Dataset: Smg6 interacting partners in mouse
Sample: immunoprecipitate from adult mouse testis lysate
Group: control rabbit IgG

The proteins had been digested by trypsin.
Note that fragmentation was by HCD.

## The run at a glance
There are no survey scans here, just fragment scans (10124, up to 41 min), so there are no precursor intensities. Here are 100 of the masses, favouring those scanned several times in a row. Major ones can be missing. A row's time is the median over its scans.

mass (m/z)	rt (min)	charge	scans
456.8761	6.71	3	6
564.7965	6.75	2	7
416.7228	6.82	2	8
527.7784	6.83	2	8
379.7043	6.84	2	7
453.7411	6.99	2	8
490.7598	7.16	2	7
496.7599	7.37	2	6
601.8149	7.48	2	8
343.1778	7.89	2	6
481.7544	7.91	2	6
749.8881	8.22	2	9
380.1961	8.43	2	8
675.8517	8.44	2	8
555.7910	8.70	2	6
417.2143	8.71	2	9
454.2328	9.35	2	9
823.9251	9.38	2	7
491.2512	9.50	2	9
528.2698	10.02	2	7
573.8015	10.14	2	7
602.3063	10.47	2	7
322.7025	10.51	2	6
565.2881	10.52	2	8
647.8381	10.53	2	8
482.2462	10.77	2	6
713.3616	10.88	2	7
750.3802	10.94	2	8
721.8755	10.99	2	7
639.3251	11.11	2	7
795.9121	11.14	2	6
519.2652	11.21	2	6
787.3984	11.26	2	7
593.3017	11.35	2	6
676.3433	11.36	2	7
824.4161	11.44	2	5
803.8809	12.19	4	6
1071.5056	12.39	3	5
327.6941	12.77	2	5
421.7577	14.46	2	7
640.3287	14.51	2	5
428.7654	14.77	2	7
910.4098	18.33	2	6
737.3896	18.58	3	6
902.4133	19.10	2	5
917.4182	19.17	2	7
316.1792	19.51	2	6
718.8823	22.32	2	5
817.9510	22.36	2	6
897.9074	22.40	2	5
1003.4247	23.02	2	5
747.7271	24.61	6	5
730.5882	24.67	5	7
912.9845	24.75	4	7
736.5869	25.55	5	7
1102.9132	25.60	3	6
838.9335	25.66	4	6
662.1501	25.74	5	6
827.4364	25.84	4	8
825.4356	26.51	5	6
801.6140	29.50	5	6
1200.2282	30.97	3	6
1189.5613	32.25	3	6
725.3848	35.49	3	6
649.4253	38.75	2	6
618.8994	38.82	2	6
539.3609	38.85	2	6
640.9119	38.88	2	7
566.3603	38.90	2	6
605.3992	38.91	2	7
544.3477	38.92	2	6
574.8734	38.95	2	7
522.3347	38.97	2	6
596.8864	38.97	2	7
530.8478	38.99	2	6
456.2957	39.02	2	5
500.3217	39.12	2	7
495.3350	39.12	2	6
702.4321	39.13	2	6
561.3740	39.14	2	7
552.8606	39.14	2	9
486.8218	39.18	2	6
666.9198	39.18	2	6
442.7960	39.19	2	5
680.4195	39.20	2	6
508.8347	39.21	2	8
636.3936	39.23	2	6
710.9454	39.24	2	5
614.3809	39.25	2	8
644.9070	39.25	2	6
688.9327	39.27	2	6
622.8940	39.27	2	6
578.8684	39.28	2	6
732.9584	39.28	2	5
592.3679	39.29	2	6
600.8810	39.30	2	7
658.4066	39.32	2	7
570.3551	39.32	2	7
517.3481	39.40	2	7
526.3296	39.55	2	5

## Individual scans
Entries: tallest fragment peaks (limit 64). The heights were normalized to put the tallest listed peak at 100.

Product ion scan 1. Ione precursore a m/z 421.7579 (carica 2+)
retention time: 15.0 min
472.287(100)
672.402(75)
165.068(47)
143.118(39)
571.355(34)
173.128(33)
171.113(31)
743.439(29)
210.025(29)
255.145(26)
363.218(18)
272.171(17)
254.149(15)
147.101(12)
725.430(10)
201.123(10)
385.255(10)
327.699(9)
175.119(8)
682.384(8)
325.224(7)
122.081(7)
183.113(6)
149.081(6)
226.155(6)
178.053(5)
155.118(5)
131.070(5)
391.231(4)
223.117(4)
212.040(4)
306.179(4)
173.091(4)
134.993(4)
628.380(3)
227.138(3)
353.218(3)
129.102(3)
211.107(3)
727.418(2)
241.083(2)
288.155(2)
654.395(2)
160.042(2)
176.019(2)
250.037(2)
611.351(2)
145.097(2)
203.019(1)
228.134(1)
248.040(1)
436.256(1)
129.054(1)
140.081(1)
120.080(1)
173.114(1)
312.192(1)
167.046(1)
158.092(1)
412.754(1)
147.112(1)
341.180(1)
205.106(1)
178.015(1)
Candidates:
1) VATVSLPR, 0.99
Peak annotations:
mz,ion
143.12,a2
145.10,int. AT-CO
158.09,y1-NH3
171.11,b2
173.09,int. AT
173.13,int. TV-CO
175.12,y1
183.11,int. TV-H2O
201.12,int. TV
228.13,y4-NH3++
254.15,b3-H2O
255.15,y2-NH3
272.17,y2
288.16,int. TVS
327.70,y6-H2O++
353.22,b4-H2O
363.22,y7-H2O++
385.26,y3
412.75,precursor-H2O++
472.29,y4
654.40,y6-H2O
672.40,y6
725.43,y7-H2O
743.44,y7

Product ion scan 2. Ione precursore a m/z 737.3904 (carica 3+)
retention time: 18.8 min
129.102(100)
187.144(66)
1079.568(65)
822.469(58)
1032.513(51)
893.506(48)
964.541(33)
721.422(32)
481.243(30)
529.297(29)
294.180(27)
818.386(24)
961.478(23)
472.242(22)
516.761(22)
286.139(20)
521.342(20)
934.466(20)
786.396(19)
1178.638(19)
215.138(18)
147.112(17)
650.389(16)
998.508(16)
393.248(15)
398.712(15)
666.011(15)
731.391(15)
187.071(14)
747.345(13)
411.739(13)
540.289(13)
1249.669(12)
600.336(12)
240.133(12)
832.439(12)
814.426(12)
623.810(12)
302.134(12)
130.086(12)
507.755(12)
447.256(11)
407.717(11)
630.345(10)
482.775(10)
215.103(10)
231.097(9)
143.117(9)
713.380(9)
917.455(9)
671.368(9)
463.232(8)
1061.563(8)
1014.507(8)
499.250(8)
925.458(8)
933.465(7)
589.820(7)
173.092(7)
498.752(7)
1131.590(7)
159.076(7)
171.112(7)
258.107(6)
Candidates:
1) TLKGETTTEAVDAATAEKVFK, 0.99
Peak annotations:
mz,ion
129.10,y1-H2O
130.09,y1-NH3
143.12,int. AV-CO
147.11,y1
159.08,int. GE-CO
171.11,int. AV
173.09,int. AT
187.07,int. GE
187.14,a2
215.10,int. VD
215.14,b2
231.10,int. ET
258.11,int. DAA
286.14,int. AVD
294.18,y2
302.13,int. TEA
393.25,y3
407.72,b8-H2O++
411.74,y7++
447.26,y8++
472.24,b9-H2O++
481.24,b9++
482.78,y9++
507.76,b10-H2O++
516.76,b10++
521.34,y4
529.30,b5
540.29,y10++
589.82,y11++
623.81,b12++
630.35,b6
650.39,y5
666.01,y19+++
713.38,b7-H2O
721.42,y6
731.39,b7
814.43,b8-H2O
822.47,y7
832.44,b8
893.51,y8
925.46,y18-H2O++
934.47,y18++
961.48,b9
964.54,y9
998.51,y19++
1014.51,b10-H2O
1032.51,b10
1061.56,y10-H2O
1079.57,y10
1131.59,b11
1178.64,y11
1249.67,y12

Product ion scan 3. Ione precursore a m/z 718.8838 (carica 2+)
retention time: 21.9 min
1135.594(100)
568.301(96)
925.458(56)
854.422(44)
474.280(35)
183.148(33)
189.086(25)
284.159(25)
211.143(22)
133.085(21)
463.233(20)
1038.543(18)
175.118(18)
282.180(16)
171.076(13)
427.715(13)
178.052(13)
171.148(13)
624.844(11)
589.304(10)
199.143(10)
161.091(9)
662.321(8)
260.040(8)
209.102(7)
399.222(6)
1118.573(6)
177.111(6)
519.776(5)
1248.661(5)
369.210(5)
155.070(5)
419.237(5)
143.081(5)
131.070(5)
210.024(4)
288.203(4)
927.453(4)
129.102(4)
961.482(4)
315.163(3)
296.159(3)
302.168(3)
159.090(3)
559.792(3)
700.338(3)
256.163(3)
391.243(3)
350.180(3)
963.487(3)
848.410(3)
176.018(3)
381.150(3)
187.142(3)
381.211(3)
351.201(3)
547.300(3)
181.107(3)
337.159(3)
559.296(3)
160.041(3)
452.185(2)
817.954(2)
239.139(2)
Candidates:
1) TSIPIKAIC[Carbamidomethyl]DYR, 0.80
2) TSIPIAKIC[Carbamidomethyl]DYR, 0.10
Peak annotations for the leading candidate:
mz,ion
161.09,a2
171.08,b2-H2O
175.12,y1
183.15,int. IP-CO
189.09,b2
211.14,int. IP
284.16,b3-H2O
302.17,b3
381.21,b4-H2O
399.22,b4
463.23,y7++
519.78,y8++
559.30,y9-H2O++
559.79,y9-NH3++
568.30,y9++
624.84,y10++
925.46,y7
1038.54,y8
1118.57,y9-NH3
1135.59,y9
1248.66,y10

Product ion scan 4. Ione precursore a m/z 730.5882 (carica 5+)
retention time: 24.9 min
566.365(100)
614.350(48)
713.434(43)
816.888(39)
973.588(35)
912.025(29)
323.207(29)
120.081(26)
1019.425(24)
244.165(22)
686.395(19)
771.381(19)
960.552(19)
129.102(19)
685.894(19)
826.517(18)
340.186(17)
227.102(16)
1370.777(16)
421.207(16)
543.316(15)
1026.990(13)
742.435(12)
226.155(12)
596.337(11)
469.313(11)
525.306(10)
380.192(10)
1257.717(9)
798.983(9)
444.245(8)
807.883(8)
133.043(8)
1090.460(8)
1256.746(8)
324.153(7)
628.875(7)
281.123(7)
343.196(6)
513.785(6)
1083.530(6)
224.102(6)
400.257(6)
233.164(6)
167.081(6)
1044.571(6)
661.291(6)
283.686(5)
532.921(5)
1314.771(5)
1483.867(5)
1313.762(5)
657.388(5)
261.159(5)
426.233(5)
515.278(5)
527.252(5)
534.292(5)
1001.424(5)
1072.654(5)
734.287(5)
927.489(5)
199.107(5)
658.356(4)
Candidates:
1) VDKTVAPSTC[Carbamidomethyl]SKPTC[Carbamidomethyl]PPPELLGGPSVFIFPPKPK, 0.99
Peak annotations:
mz,ion
120.08,imm(F)
129.10,y1-H2O
133.04,imm(C(cam))
199.11,int. PT
226.16,y2-H2O
227.10,int. PE
233.16,int. FI-CO
244.17,y2
261.16,int. FI
283.69,y5++
323.21,int. PPK
324.15,int. PPE
340.19,int. PEL
343.20,b3
400.26,int. KTVA
421.21,int. PPPE
426.23,b4-H2O
444.25,b4
469.31,y4
525.31,b5-H2O
534.29,int. PPPEL
543.32,b5
566.37,y5
596.34,b6-H2O
614.35,b6
628.88,y11++
657.39,y12++
685.89,y13++
686.40,y13++ M+1
713.43,y6
742.44,y14++
798.98,y15++
807.88,b15-H2O++
816.89,b15++
826.52,y7
912.03,y17++
960.55,y18++
973.59,y8
1026.99,b19++
1072.65,y9
1083.53,b20++
1256.75,y11
1313.76,y12
1314.77,y12 M+1
1370.78,y13
1483.87,y14

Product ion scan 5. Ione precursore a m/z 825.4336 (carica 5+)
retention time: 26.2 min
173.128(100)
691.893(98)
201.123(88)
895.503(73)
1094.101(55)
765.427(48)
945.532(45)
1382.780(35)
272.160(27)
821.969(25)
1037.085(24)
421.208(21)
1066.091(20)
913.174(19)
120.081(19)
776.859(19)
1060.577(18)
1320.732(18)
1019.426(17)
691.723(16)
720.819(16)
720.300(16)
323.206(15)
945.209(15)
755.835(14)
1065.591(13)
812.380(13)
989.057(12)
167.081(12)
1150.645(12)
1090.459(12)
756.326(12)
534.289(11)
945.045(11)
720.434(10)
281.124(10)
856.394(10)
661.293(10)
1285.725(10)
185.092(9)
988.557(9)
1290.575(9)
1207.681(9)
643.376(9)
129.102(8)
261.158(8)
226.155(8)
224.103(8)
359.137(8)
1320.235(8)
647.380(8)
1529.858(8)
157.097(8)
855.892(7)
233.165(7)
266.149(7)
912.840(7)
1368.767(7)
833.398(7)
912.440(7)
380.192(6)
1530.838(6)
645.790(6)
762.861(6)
Candidates:
1) TVAPSTC[Carbamidomethyl]SKPTC[Carbamidomethyl]PPPELLGGPSVFIFPPKPKDTLMISR, 0.90
Peak annotations:
mz,ion
120.08,imm(F)
157.10,int. PS-CO
167.08,int. PS-H2O
173.13,a2
185.09,int. PS
201.12,b2
226.16,int. KP
233.17,int. FI-CO
261.16,int. FI
272.16,b3
323.21,int. PPK
359.14,int. PTC[Carbamidomethyl]
421.21,int. PPPE
534.29,int. PPPEL
643.38,y11++
645.79,b12++
647.38,int. PPPELL
661.29,int. PSTC[Carbamidomethyl]SK
691.72,y18+++
691.89,y12++
765.43,y13++
821.97,y14++
855.89,b16++
856.39,b16++ M+1
895.50,y15++
912.44,b17++
912.84,y25+++
913.17,y25+++ M+1
945.05,y16++
988.56,y17++
989.06,y17++ M+1
1037.09,y18++
1060.58,y9
1065.59,y19++
1066.09,y19++ M+1
1094.10,y20++
1150.65,y21++
1285.73,y11
1290.58,b12
1320.24,y24++
1320.73,y24++ M+1
1368.77,y25++
1382.78,y12
1529.86,y13

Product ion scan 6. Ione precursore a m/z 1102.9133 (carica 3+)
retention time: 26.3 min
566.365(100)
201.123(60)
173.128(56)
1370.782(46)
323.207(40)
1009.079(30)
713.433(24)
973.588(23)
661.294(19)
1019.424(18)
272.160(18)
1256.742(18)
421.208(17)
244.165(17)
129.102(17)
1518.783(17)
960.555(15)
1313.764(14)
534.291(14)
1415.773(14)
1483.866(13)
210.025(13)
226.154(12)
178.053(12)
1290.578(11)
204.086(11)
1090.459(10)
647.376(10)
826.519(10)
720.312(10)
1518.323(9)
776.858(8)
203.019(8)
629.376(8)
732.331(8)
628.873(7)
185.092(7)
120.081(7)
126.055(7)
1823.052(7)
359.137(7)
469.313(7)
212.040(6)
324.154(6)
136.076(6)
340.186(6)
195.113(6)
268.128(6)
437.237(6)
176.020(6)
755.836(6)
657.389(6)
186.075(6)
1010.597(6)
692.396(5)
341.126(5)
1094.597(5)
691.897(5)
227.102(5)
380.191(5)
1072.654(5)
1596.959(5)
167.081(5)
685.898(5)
Against scan 4, the neutral mass is about 342.19 Da lighter. Shared peaks include that scan's y11, y11++, y12, y12++, y13, y13++, y14 and y18++. Moved by the same mass: that scan's b5 to 201.12 (b2 here), b6 to 272.16 (b3 here).
Candidates:
1) TVAPSTC[Carbamidomethyl]SKPTC[Carbamidomethyl]PPPELLGGPSVFIFPPKPK, 0.99
Peak annotations:
mz,ion
120.08,imm(F)
129.10,y1-H2O
167.08,int. PS-H2O
173.13,a2
185.09,int. PS
195.11,int. PP
201.12,b2
226.15,y2-H2O
227.10,int. PE
244.17,y2
272.16,b3
323.21,int. PPK
324.15,int. PPE
340.19,int. PEL
341.13,int. PTC[Carbamidomethyl]-H2O
359.14,int. PTC[Carbamidomethyl]
421.21,int. PPPE
437.24,int. PPEL
469.31,y4
534.29,int. PPPEL
566.37,y5
628.87,y11++
629.38,y11++ M+1
647.38,int. PPPELL
657.39,y12++
661.29,int. PSTC[Carbamidomethyl]SK
685.90,y13++
713.43,y6
826.52,y7
960.56,y18++
973.59,y8
1009.08,y19++
1072.65,y9
1256.74,y11
1290.58,b12
1313.76,y12
1370.78,y13
1483.87,y14
1596.96,y15
1823.05,y17

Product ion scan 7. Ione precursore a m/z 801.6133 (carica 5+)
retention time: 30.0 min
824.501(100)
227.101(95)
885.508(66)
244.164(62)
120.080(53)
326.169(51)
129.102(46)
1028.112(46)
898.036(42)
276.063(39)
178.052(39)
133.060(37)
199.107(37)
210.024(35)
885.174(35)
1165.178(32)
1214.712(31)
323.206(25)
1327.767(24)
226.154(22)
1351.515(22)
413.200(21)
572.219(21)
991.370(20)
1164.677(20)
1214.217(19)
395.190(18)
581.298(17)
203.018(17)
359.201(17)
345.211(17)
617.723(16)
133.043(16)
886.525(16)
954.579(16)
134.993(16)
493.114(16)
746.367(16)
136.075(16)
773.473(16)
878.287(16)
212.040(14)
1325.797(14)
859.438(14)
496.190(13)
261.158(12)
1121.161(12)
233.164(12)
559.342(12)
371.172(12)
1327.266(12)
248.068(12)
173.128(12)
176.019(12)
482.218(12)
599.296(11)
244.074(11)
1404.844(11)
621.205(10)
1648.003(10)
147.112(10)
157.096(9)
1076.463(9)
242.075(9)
Candidates:
1) DC[Carbamidomethyl]GC[Carbamidomethyl]KPC[Carbamidomethyl]IC[Carbamidomethyl]TVPEVSSVFIFPPKPKDVLTITLTPK, 0.99
Peak annotations:
mz,ion
120.08,imm(F)
129.10,y1-H2O
133.04,imm(C(cam))
147.11,y1
199.11,int. TP
226.15,y2-H2O
227.10,int. PE
233.16,int. FI-CO
244.16,y2
248.07,a2
261.16,int. FI
276.06,b2
323.21,int. PPK
326.17,int. VPE
345.21,y3
371.17,int. PC[Carbamidomethyl]I
413.20,int. PEVS
493.11,b4
496.19,b8++
559.34,y5
617.72,b10-H2O++
621.21,b5
773.47,y7
824.50,y15++
878.29,b7
885.17,y24+++
885.51,y24+++ M+1
898.04,y16++
954.58,y17++
991.37,b8
1028.11,y18++
1121.16,y20++
1164.68,y21++
1165.18,y21++ M+1
1214.22,y22++
1214.71,y22++ M+1
1325.80,y12
1327.27,y24++
1327.77,y24++ M+1
1351.52,b11
1648.00,y15

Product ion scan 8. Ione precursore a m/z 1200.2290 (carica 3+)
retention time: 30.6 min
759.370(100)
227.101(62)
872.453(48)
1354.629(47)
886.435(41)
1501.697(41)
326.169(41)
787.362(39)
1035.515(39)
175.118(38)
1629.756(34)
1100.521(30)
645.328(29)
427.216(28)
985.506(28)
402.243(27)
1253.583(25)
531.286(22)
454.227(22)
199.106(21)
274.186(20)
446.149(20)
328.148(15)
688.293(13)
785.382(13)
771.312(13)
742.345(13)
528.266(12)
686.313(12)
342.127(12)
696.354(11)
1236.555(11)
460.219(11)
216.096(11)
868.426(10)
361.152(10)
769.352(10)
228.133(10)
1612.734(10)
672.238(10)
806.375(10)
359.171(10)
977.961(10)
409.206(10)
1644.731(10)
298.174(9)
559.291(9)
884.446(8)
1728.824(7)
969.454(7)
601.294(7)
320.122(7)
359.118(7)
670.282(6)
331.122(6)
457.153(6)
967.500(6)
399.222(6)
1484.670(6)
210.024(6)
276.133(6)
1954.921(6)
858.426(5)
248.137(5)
Candidates:
1) TPEVTC[Carbamidomethyl]VVVDVSQDDPEVQFTW[Dioxidation]YINNEQVR, 0.90
Peak annotations:
mz,ion
175.12,y1
199.11,b2
216.10,int. SQ
227.10,int. PE
228.13,int. VQ
248.14,int. QF-CO
274.19,y2
276.13,int. QF
320.12,int. TW[Dioxidation]
326.17,int. PEV
328.15,b3
331.12,int. SQD
342.13,int. DPE
359.12,int. QDD
359.17,int. C[Carbamidomethyl]VV
361.15,int. VTC[Carbamidomethyl]
399.22,a4
402.24,y3
409.21,b4-H2O
427.22,b4
446.15,int. SQDD
454.23,int. PEVQ
457.15,int. DDPE
460.22,int. VTC[Carbamidomethyl]V
528.27,b5
531.29,y4
601.29,int. PEVQF
645.33,y5
670.28,b6-H2O
686.31,int. PEVTC[Carbamidomethyl]V
688.29,b6
742.35,y6-NH3
759.37,y6
769.35,b7-H2O
787.36,b7
806.38,y12-H2O++
868.43,b8-H2O
872.45,y7
886.44,b8
969.45,y15-NH3++
977.96,y15++
1035.52,y8
1100.52,b10
1236.56,y9-NH3
1253.58,y9
1354.63,y10
1484.67,y11-NH3
1501.70,y11
1612.73,y12-NH3
1629.76,y12
1644.73,b15
1728.82,y13
1954.92,y15

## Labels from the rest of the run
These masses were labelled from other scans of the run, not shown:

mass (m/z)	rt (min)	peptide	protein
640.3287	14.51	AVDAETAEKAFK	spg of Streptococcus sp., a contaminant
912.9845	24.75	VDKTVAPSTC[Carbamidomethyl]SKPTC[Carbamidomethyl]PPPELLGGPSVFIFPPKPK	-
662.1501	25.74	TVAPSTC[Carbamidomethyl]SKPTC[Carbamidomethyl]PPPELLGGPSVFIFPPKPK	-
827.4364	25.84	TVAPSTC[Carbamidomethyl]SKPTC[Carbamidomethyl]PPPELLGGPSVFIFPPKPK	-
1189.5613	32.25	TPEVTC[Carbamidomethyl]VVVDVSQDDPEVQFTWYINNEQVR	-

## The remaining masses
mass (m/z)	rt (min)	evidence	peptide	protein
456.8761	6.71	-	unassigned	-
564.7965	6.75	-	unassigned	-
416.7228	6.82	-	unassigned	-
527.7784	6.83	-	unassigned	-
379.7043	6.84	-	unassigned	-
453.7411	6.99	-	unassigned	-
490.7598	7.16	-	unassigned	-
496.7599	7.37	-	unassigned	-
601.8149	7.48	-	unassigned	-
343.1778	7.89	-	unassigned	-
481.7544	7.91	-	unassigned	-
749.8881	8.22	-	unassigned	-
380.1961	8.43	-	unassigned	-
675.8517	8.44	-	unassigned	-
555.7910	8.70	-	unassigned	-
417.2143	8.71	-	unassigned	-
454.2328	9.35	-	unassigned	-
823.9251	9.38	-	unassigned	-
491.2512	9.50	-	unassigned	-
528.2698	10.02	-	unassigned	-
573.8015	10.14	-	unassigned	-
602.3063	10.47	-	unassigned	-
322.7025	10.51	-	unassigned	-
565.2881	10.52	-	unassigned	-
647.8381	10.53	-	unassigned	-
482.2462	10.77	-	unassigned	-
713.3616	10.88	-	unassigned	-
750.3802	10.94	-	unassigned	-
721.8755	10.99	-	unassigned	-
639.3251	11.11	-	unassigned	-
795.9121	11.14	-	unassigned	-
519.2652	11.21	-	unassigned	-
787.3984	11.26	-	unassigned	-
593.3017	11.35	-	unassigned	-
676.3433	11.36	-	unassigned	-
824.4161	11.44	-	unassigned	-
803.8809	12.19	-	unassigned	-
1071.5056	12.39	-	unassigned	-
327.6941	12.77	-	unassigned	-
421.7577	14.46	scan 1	VATVSLPR	Trypsin (P00761) of Sus scrofa, a contaminant
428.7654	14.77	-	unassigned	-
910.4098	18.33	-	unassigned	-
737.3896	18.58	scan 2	TLKGETTTEAVDAATAEKVFK	spg of Streptococcus sp., a contaminant
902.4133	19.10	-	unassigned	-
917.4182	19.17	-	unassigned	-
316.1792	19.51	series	probably an ethoxylated polymer, in a series 44.026 Da apart in neutral mass	-
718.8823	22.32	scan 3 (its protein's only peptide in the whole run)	TSIPIKAIC[Carbamidomethyl]DYR (uncertain)	Dst, if the peptide is right (rests on one peptide)
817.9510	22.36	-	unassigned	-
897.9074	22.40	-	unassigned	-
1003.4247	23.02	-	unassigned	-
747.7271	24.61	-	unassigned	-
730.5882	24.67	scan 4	VDKTVAPSTC[Carbamidomethyl]SKPTC[Carbamidomethyl]PPPELLGGPSVFIFPPKPK	-
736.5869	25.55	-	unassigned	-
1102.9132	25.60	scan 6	TVAPSTC[Carbamidomethyl]SKPTC[Carbamidomethyl]PPPELLGGPSVFIFPPKPK	-
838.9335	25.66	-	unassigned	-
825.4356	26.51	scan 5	TVAPSTC[Carbamidomethyl]SKPTC[Carbamidomethyl]PPPELLGGPSVFIFPPKPKDTLMISR	-
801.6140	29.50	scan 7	DC[Carbamidomethyl]GC[Carbamidomethyl]KPC[Carbamidomethyl]IC[Carbamidomethyl]TVPEVSSVFIFPPKPKDVLTITLTPK	Ighg1
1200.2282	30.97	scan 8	TPEVTC[Carbamidomethyl]VVVDVSQDDPEVQFTW[Dioxidation]YINNEQVR	-
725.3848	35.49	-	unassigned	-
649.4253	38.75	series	probably an ethoxylated polymer, in a series 44.026 Da apart in neutral mass	-
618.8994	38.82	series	probably an ethoxylated polymer, in a series 44.026 Da apart in neutral mass	-
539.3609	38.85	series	probably an ethoxylated polymer, in a series 44.026 Da apart in neutral mass	-
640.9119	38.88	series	probably an ethoxylated polymer, in a series 44.026 Da apart in neutral mass	-
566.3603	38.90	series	probably an ethoxylated polymer, in a series 44.026 Da apart in neutral mass	-
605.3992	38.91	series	probably an ethoxylated polymer, in a series 44.026 Da apart in neutral mass	-
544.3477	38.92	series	probably an ethoxylated polymer, in a series 44.026 Da apart in neutral mass	-
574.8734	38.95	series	probably an ethoxylated polymer, in a series 44.026 Da apart in neutral mass	-
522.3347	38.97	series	probably an ethoxylated polymer, in a series 44.026 Da apart in neutral mass	-
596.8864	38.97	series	probably an ethoxylated polymer, in a series 44.026 Da apart in neutral mass	-
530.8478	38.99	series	probably an ethoxylated polymer, in a series 44.026 Da apart in neutral mass	-
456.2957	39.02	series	probably an ethoxylated polymer, in a series 44.026 Da apart in neutral mass	-
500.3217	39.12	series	probably an ethoxylated polymer, in a series 44.026 Da apart in neutral mass	-
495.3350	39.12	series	probably an ethoxylated polymer, in a series 44.026 Da apart in neutral mass	-
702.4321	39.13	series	probably an ethoxylated polymer, in a series 44.026 Da apart in neutral mass	-
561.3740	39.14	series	probably an ethoxylated polymer, in a series 44.026 Da apart in neutral mass	-
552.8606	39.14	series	probably an ethoxylated polymer, in a series 44.026 Da apart in neutral mass	-
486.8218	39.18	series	probably an ethoxylated polymer, in a series 44.026 Da apart in neutral mass	-
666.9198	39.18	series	probably an ethoxylated polymer, in a series 44.026 Da apart in neutral mass	-
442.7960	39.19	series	probably an ethoxylated polymer, in a series 44.026 Da apart in neutral mass	-
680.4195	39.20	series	probably an ethoxylated polymer, in a series 44.026 Da apart in neutral mass	-
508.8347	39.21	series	probably an ethoxylated polymer, in a series 44.026 Da apart in neutral mass	-
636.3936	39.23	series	probably an ethoxylated polymer, in a series 44.026 Da apart in neutral mass	-
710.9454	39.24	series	probably an ethoxylated polymer, in a series 44.026 Da apart in neutral mass	-
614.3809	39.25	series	probably an ethoxylated polymer, in a series 44.026 Da apart in neutral mass	-
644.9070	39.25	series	probably an ethoxylated polymer, in a series 44.026 Da apart in neutral mass	-
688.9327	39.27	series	probably an ethoxylated polymer, in a series 44.026 Da apart in neutral mass	-
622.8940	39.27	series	probably an ethoxylated polymer, in a series 44.026 Da apart in neutral mass	-
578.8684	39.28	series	probably an ethoxylated polymer, in a series 44.026 Da apart in neutral mass	-
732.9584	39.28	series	probably an ethoxylated polymer, in a series 44.026 Da apart in neutral mass	-
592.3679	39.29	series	probably an ethoxylated polymer, in a series 44.026 Da apart in neutral mass	-
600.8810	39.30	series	probably an ethoxylated polymer, in a series 44.026 Da apart in neutral mass	-
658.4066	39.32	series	probably an ethoxylated polymer, in a series 44.026 Da apart in neutral mass	-
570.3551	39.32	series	probably an ethoxylated polymer, in a series 44.026 Da apart in neutral mass	-
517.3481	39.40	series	probably an ethoxylated polymer, in a series 44.026 Da apart in neutral mass	-
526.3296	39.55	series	probably an ethoxylated polymer, in a series 44.026 Da apart in neutral mass	-

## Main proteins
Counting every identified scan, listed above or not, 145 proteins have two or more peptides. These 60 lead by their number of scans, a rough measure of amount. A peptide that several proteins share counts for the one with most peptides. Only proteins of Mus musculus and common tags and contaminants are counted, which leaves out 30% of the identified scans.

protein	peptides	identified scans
Immunoglobulin G-binding protein G (spg, P06654, Streptococcus sp.), a common contaminant	42	193
Trypsin (P00761, Sus scrofa), a common contaminant	11	131
Ig gamma-1 chain C region, membrane-bound form (Ighg1, P01869)	17	83
Albumin (ALB, P02769, Bos taurus), a common contaminant	35	65
Vimentin (Vim, P20152)	27	38
Keratin, type II cytoskeletal 1 (KRT1, P04264, Homo sapiens), a common contaminant	22	35
Progranulin (Grn, P28798)	17	33
Heat shock-related 70 kDa protein 2 (Hspa2, P17156)	25	32
Myosin-11 (Myh11, O08638)	21	26
Keratin, type I cytoskeletal 10 (KRT10, P13645, Homo sapiens), a common contaminant	16	25
Anti-colorectal carcinoma light chain (Q7TS98)	13	24
Actin, cytoplasmic 2 (Actg1, P63260)	14	23
Tubulin beta-4B chain (Tubb4b, P68372)	11	18
Polyadenylate-binding protein 1 (Pabpc1, P29341)	11	15
Keratin, type II cytoskeletal 2 epidermal (KRT2, P35908, Homo sapiens), a common contaminant	13	14
Tubulin alpha-1A chain (Tuba1a, P68369) (or a close relative)	11	14
Microtubule-associated protein 1B (Map1b, P14873)	12	13
Y-box-binding protein 2 (Ybx2, Q9Z2C8)	9	10
Histone H1.1 (H1-1, P43275)	8	9
Glutamine rich 2 (Qrich2, A0A140LIY9)	8	9
Large ribosomal subunit protein eL8 (Rpl7a, P12970)	7	9
Elongation factor 1-alpha 1 (Eef1a1, P10126)	7	9
Histone H2B type 1-C/E/G (H2bc4, Q6ZWY9) (or a close relative)	6	9
Myosin light polypeptide 6 (Myl6, Q60605)	4	9
Heterogeneous nuclear ribonucleoprotein U (Hnrnpu, Q8VEK3)	8	8
Large ribosomal subunit protein eL14 (Rpl14, Q9CR57)	8	8
Pericentriolar material 1 protein (Pcm1, Q9R0L6)	8	8
40S ribosomal protein S4 (Rps4l, Q3V1Z5)	6	8
Histone H1t (H1-6, Q07133)	5	8
Large ribosomal subunit protein uL4 (Rpl4, Q9D8E6)	5	7
Phospholipid hydroperoxide glutathione peroxidase GPX4 (Gpx4, O70325)	5	7
Centrosomal protein of 72 kDa (Cep72, Q9D3R3)	6	6
Dihydrolipoyllysine-residue acetyltransferase component of pyruvate dehydrogenase complex, mitochondrial (Dlat, Q8BMF4)	5	6
Low affinity immunoglobulin gamma Fc region receptor III-A (Fcgr4, A0A0B4J1G0)	5	6
B box and SPRY domain-containing protein (Bspry, Q80YW5)	5	6
Large ribosomal subunit protein uL5 (Rpl11, Q9CXW4)	5	6
Matrin-3 (Matr3, Q8K310)	5	6
Glyceraldehyde-3-phosphate dehydrogenase (Gapdh, P16858)	4	6
Heterogeneous nuclear ribonucleoproteins A2/B1 (Hnrnpa2b1, O88569)	4	6
Histone H2A type 1-B (H2ac4, C0HKE1) (or a close relative)	3	6
Heat shock cognate 71 kDa protein (Hspa8, P63017)	5	5
Arginine and glutamate-rich protein 1 (Arglu1, Q3UL36)	5	5
Large ribosomal subunit protein eL29 (Rpl29, P47915)	5	5
Large ribosomal subunit protein uL3 (Rpl3, P27659)	5	5
Large ribosomal subunit protein uL24 (Rpl26, P61255)	5	5
Myosin-9 (Myh9, Q8VDD5)	5	5
Plectin (Plec, Q9QXS1)	4	5
Large ribosomal subunit protein uL30 (Rpl7, P14148)	4	5
Large ribosomal subunit protein eL18 (Rpl18, P35980)	4	5
Small ribosomal subunit protein eS6 (Rps6, P62754)	4	5
Elongation factor 1-gamma (Eef1g, Q9D8N0)	4	5
Albumin (ALB, P02768, Homo sapiens), a common contaminant	4	5
Large ribosomal subunit protein eL28 (Rpl28, P41105)	3	5
KH domain-containing, RNA-binding, signal transduction-associated protein 1 (Khdrbs1, Q60749)	3	5
Ig heavy chain V region 1-72 (Ighv1-72, P06328) (or a close relative)	2	5
L-lactate dehydrogenase C chain (Ldhc, P00342)	4	4
Large ribosomal subunit protein uL2 (Rpl8, P62918)	4	4
Small ribosomal subunit protein eS8 (Rps8, P62242)	4	4
MICOS complex subunit Mic60 (Immt, Q8CAQ8)	4	4
Testis-specific serine kinase substrate (Tsks, O54887)	4	4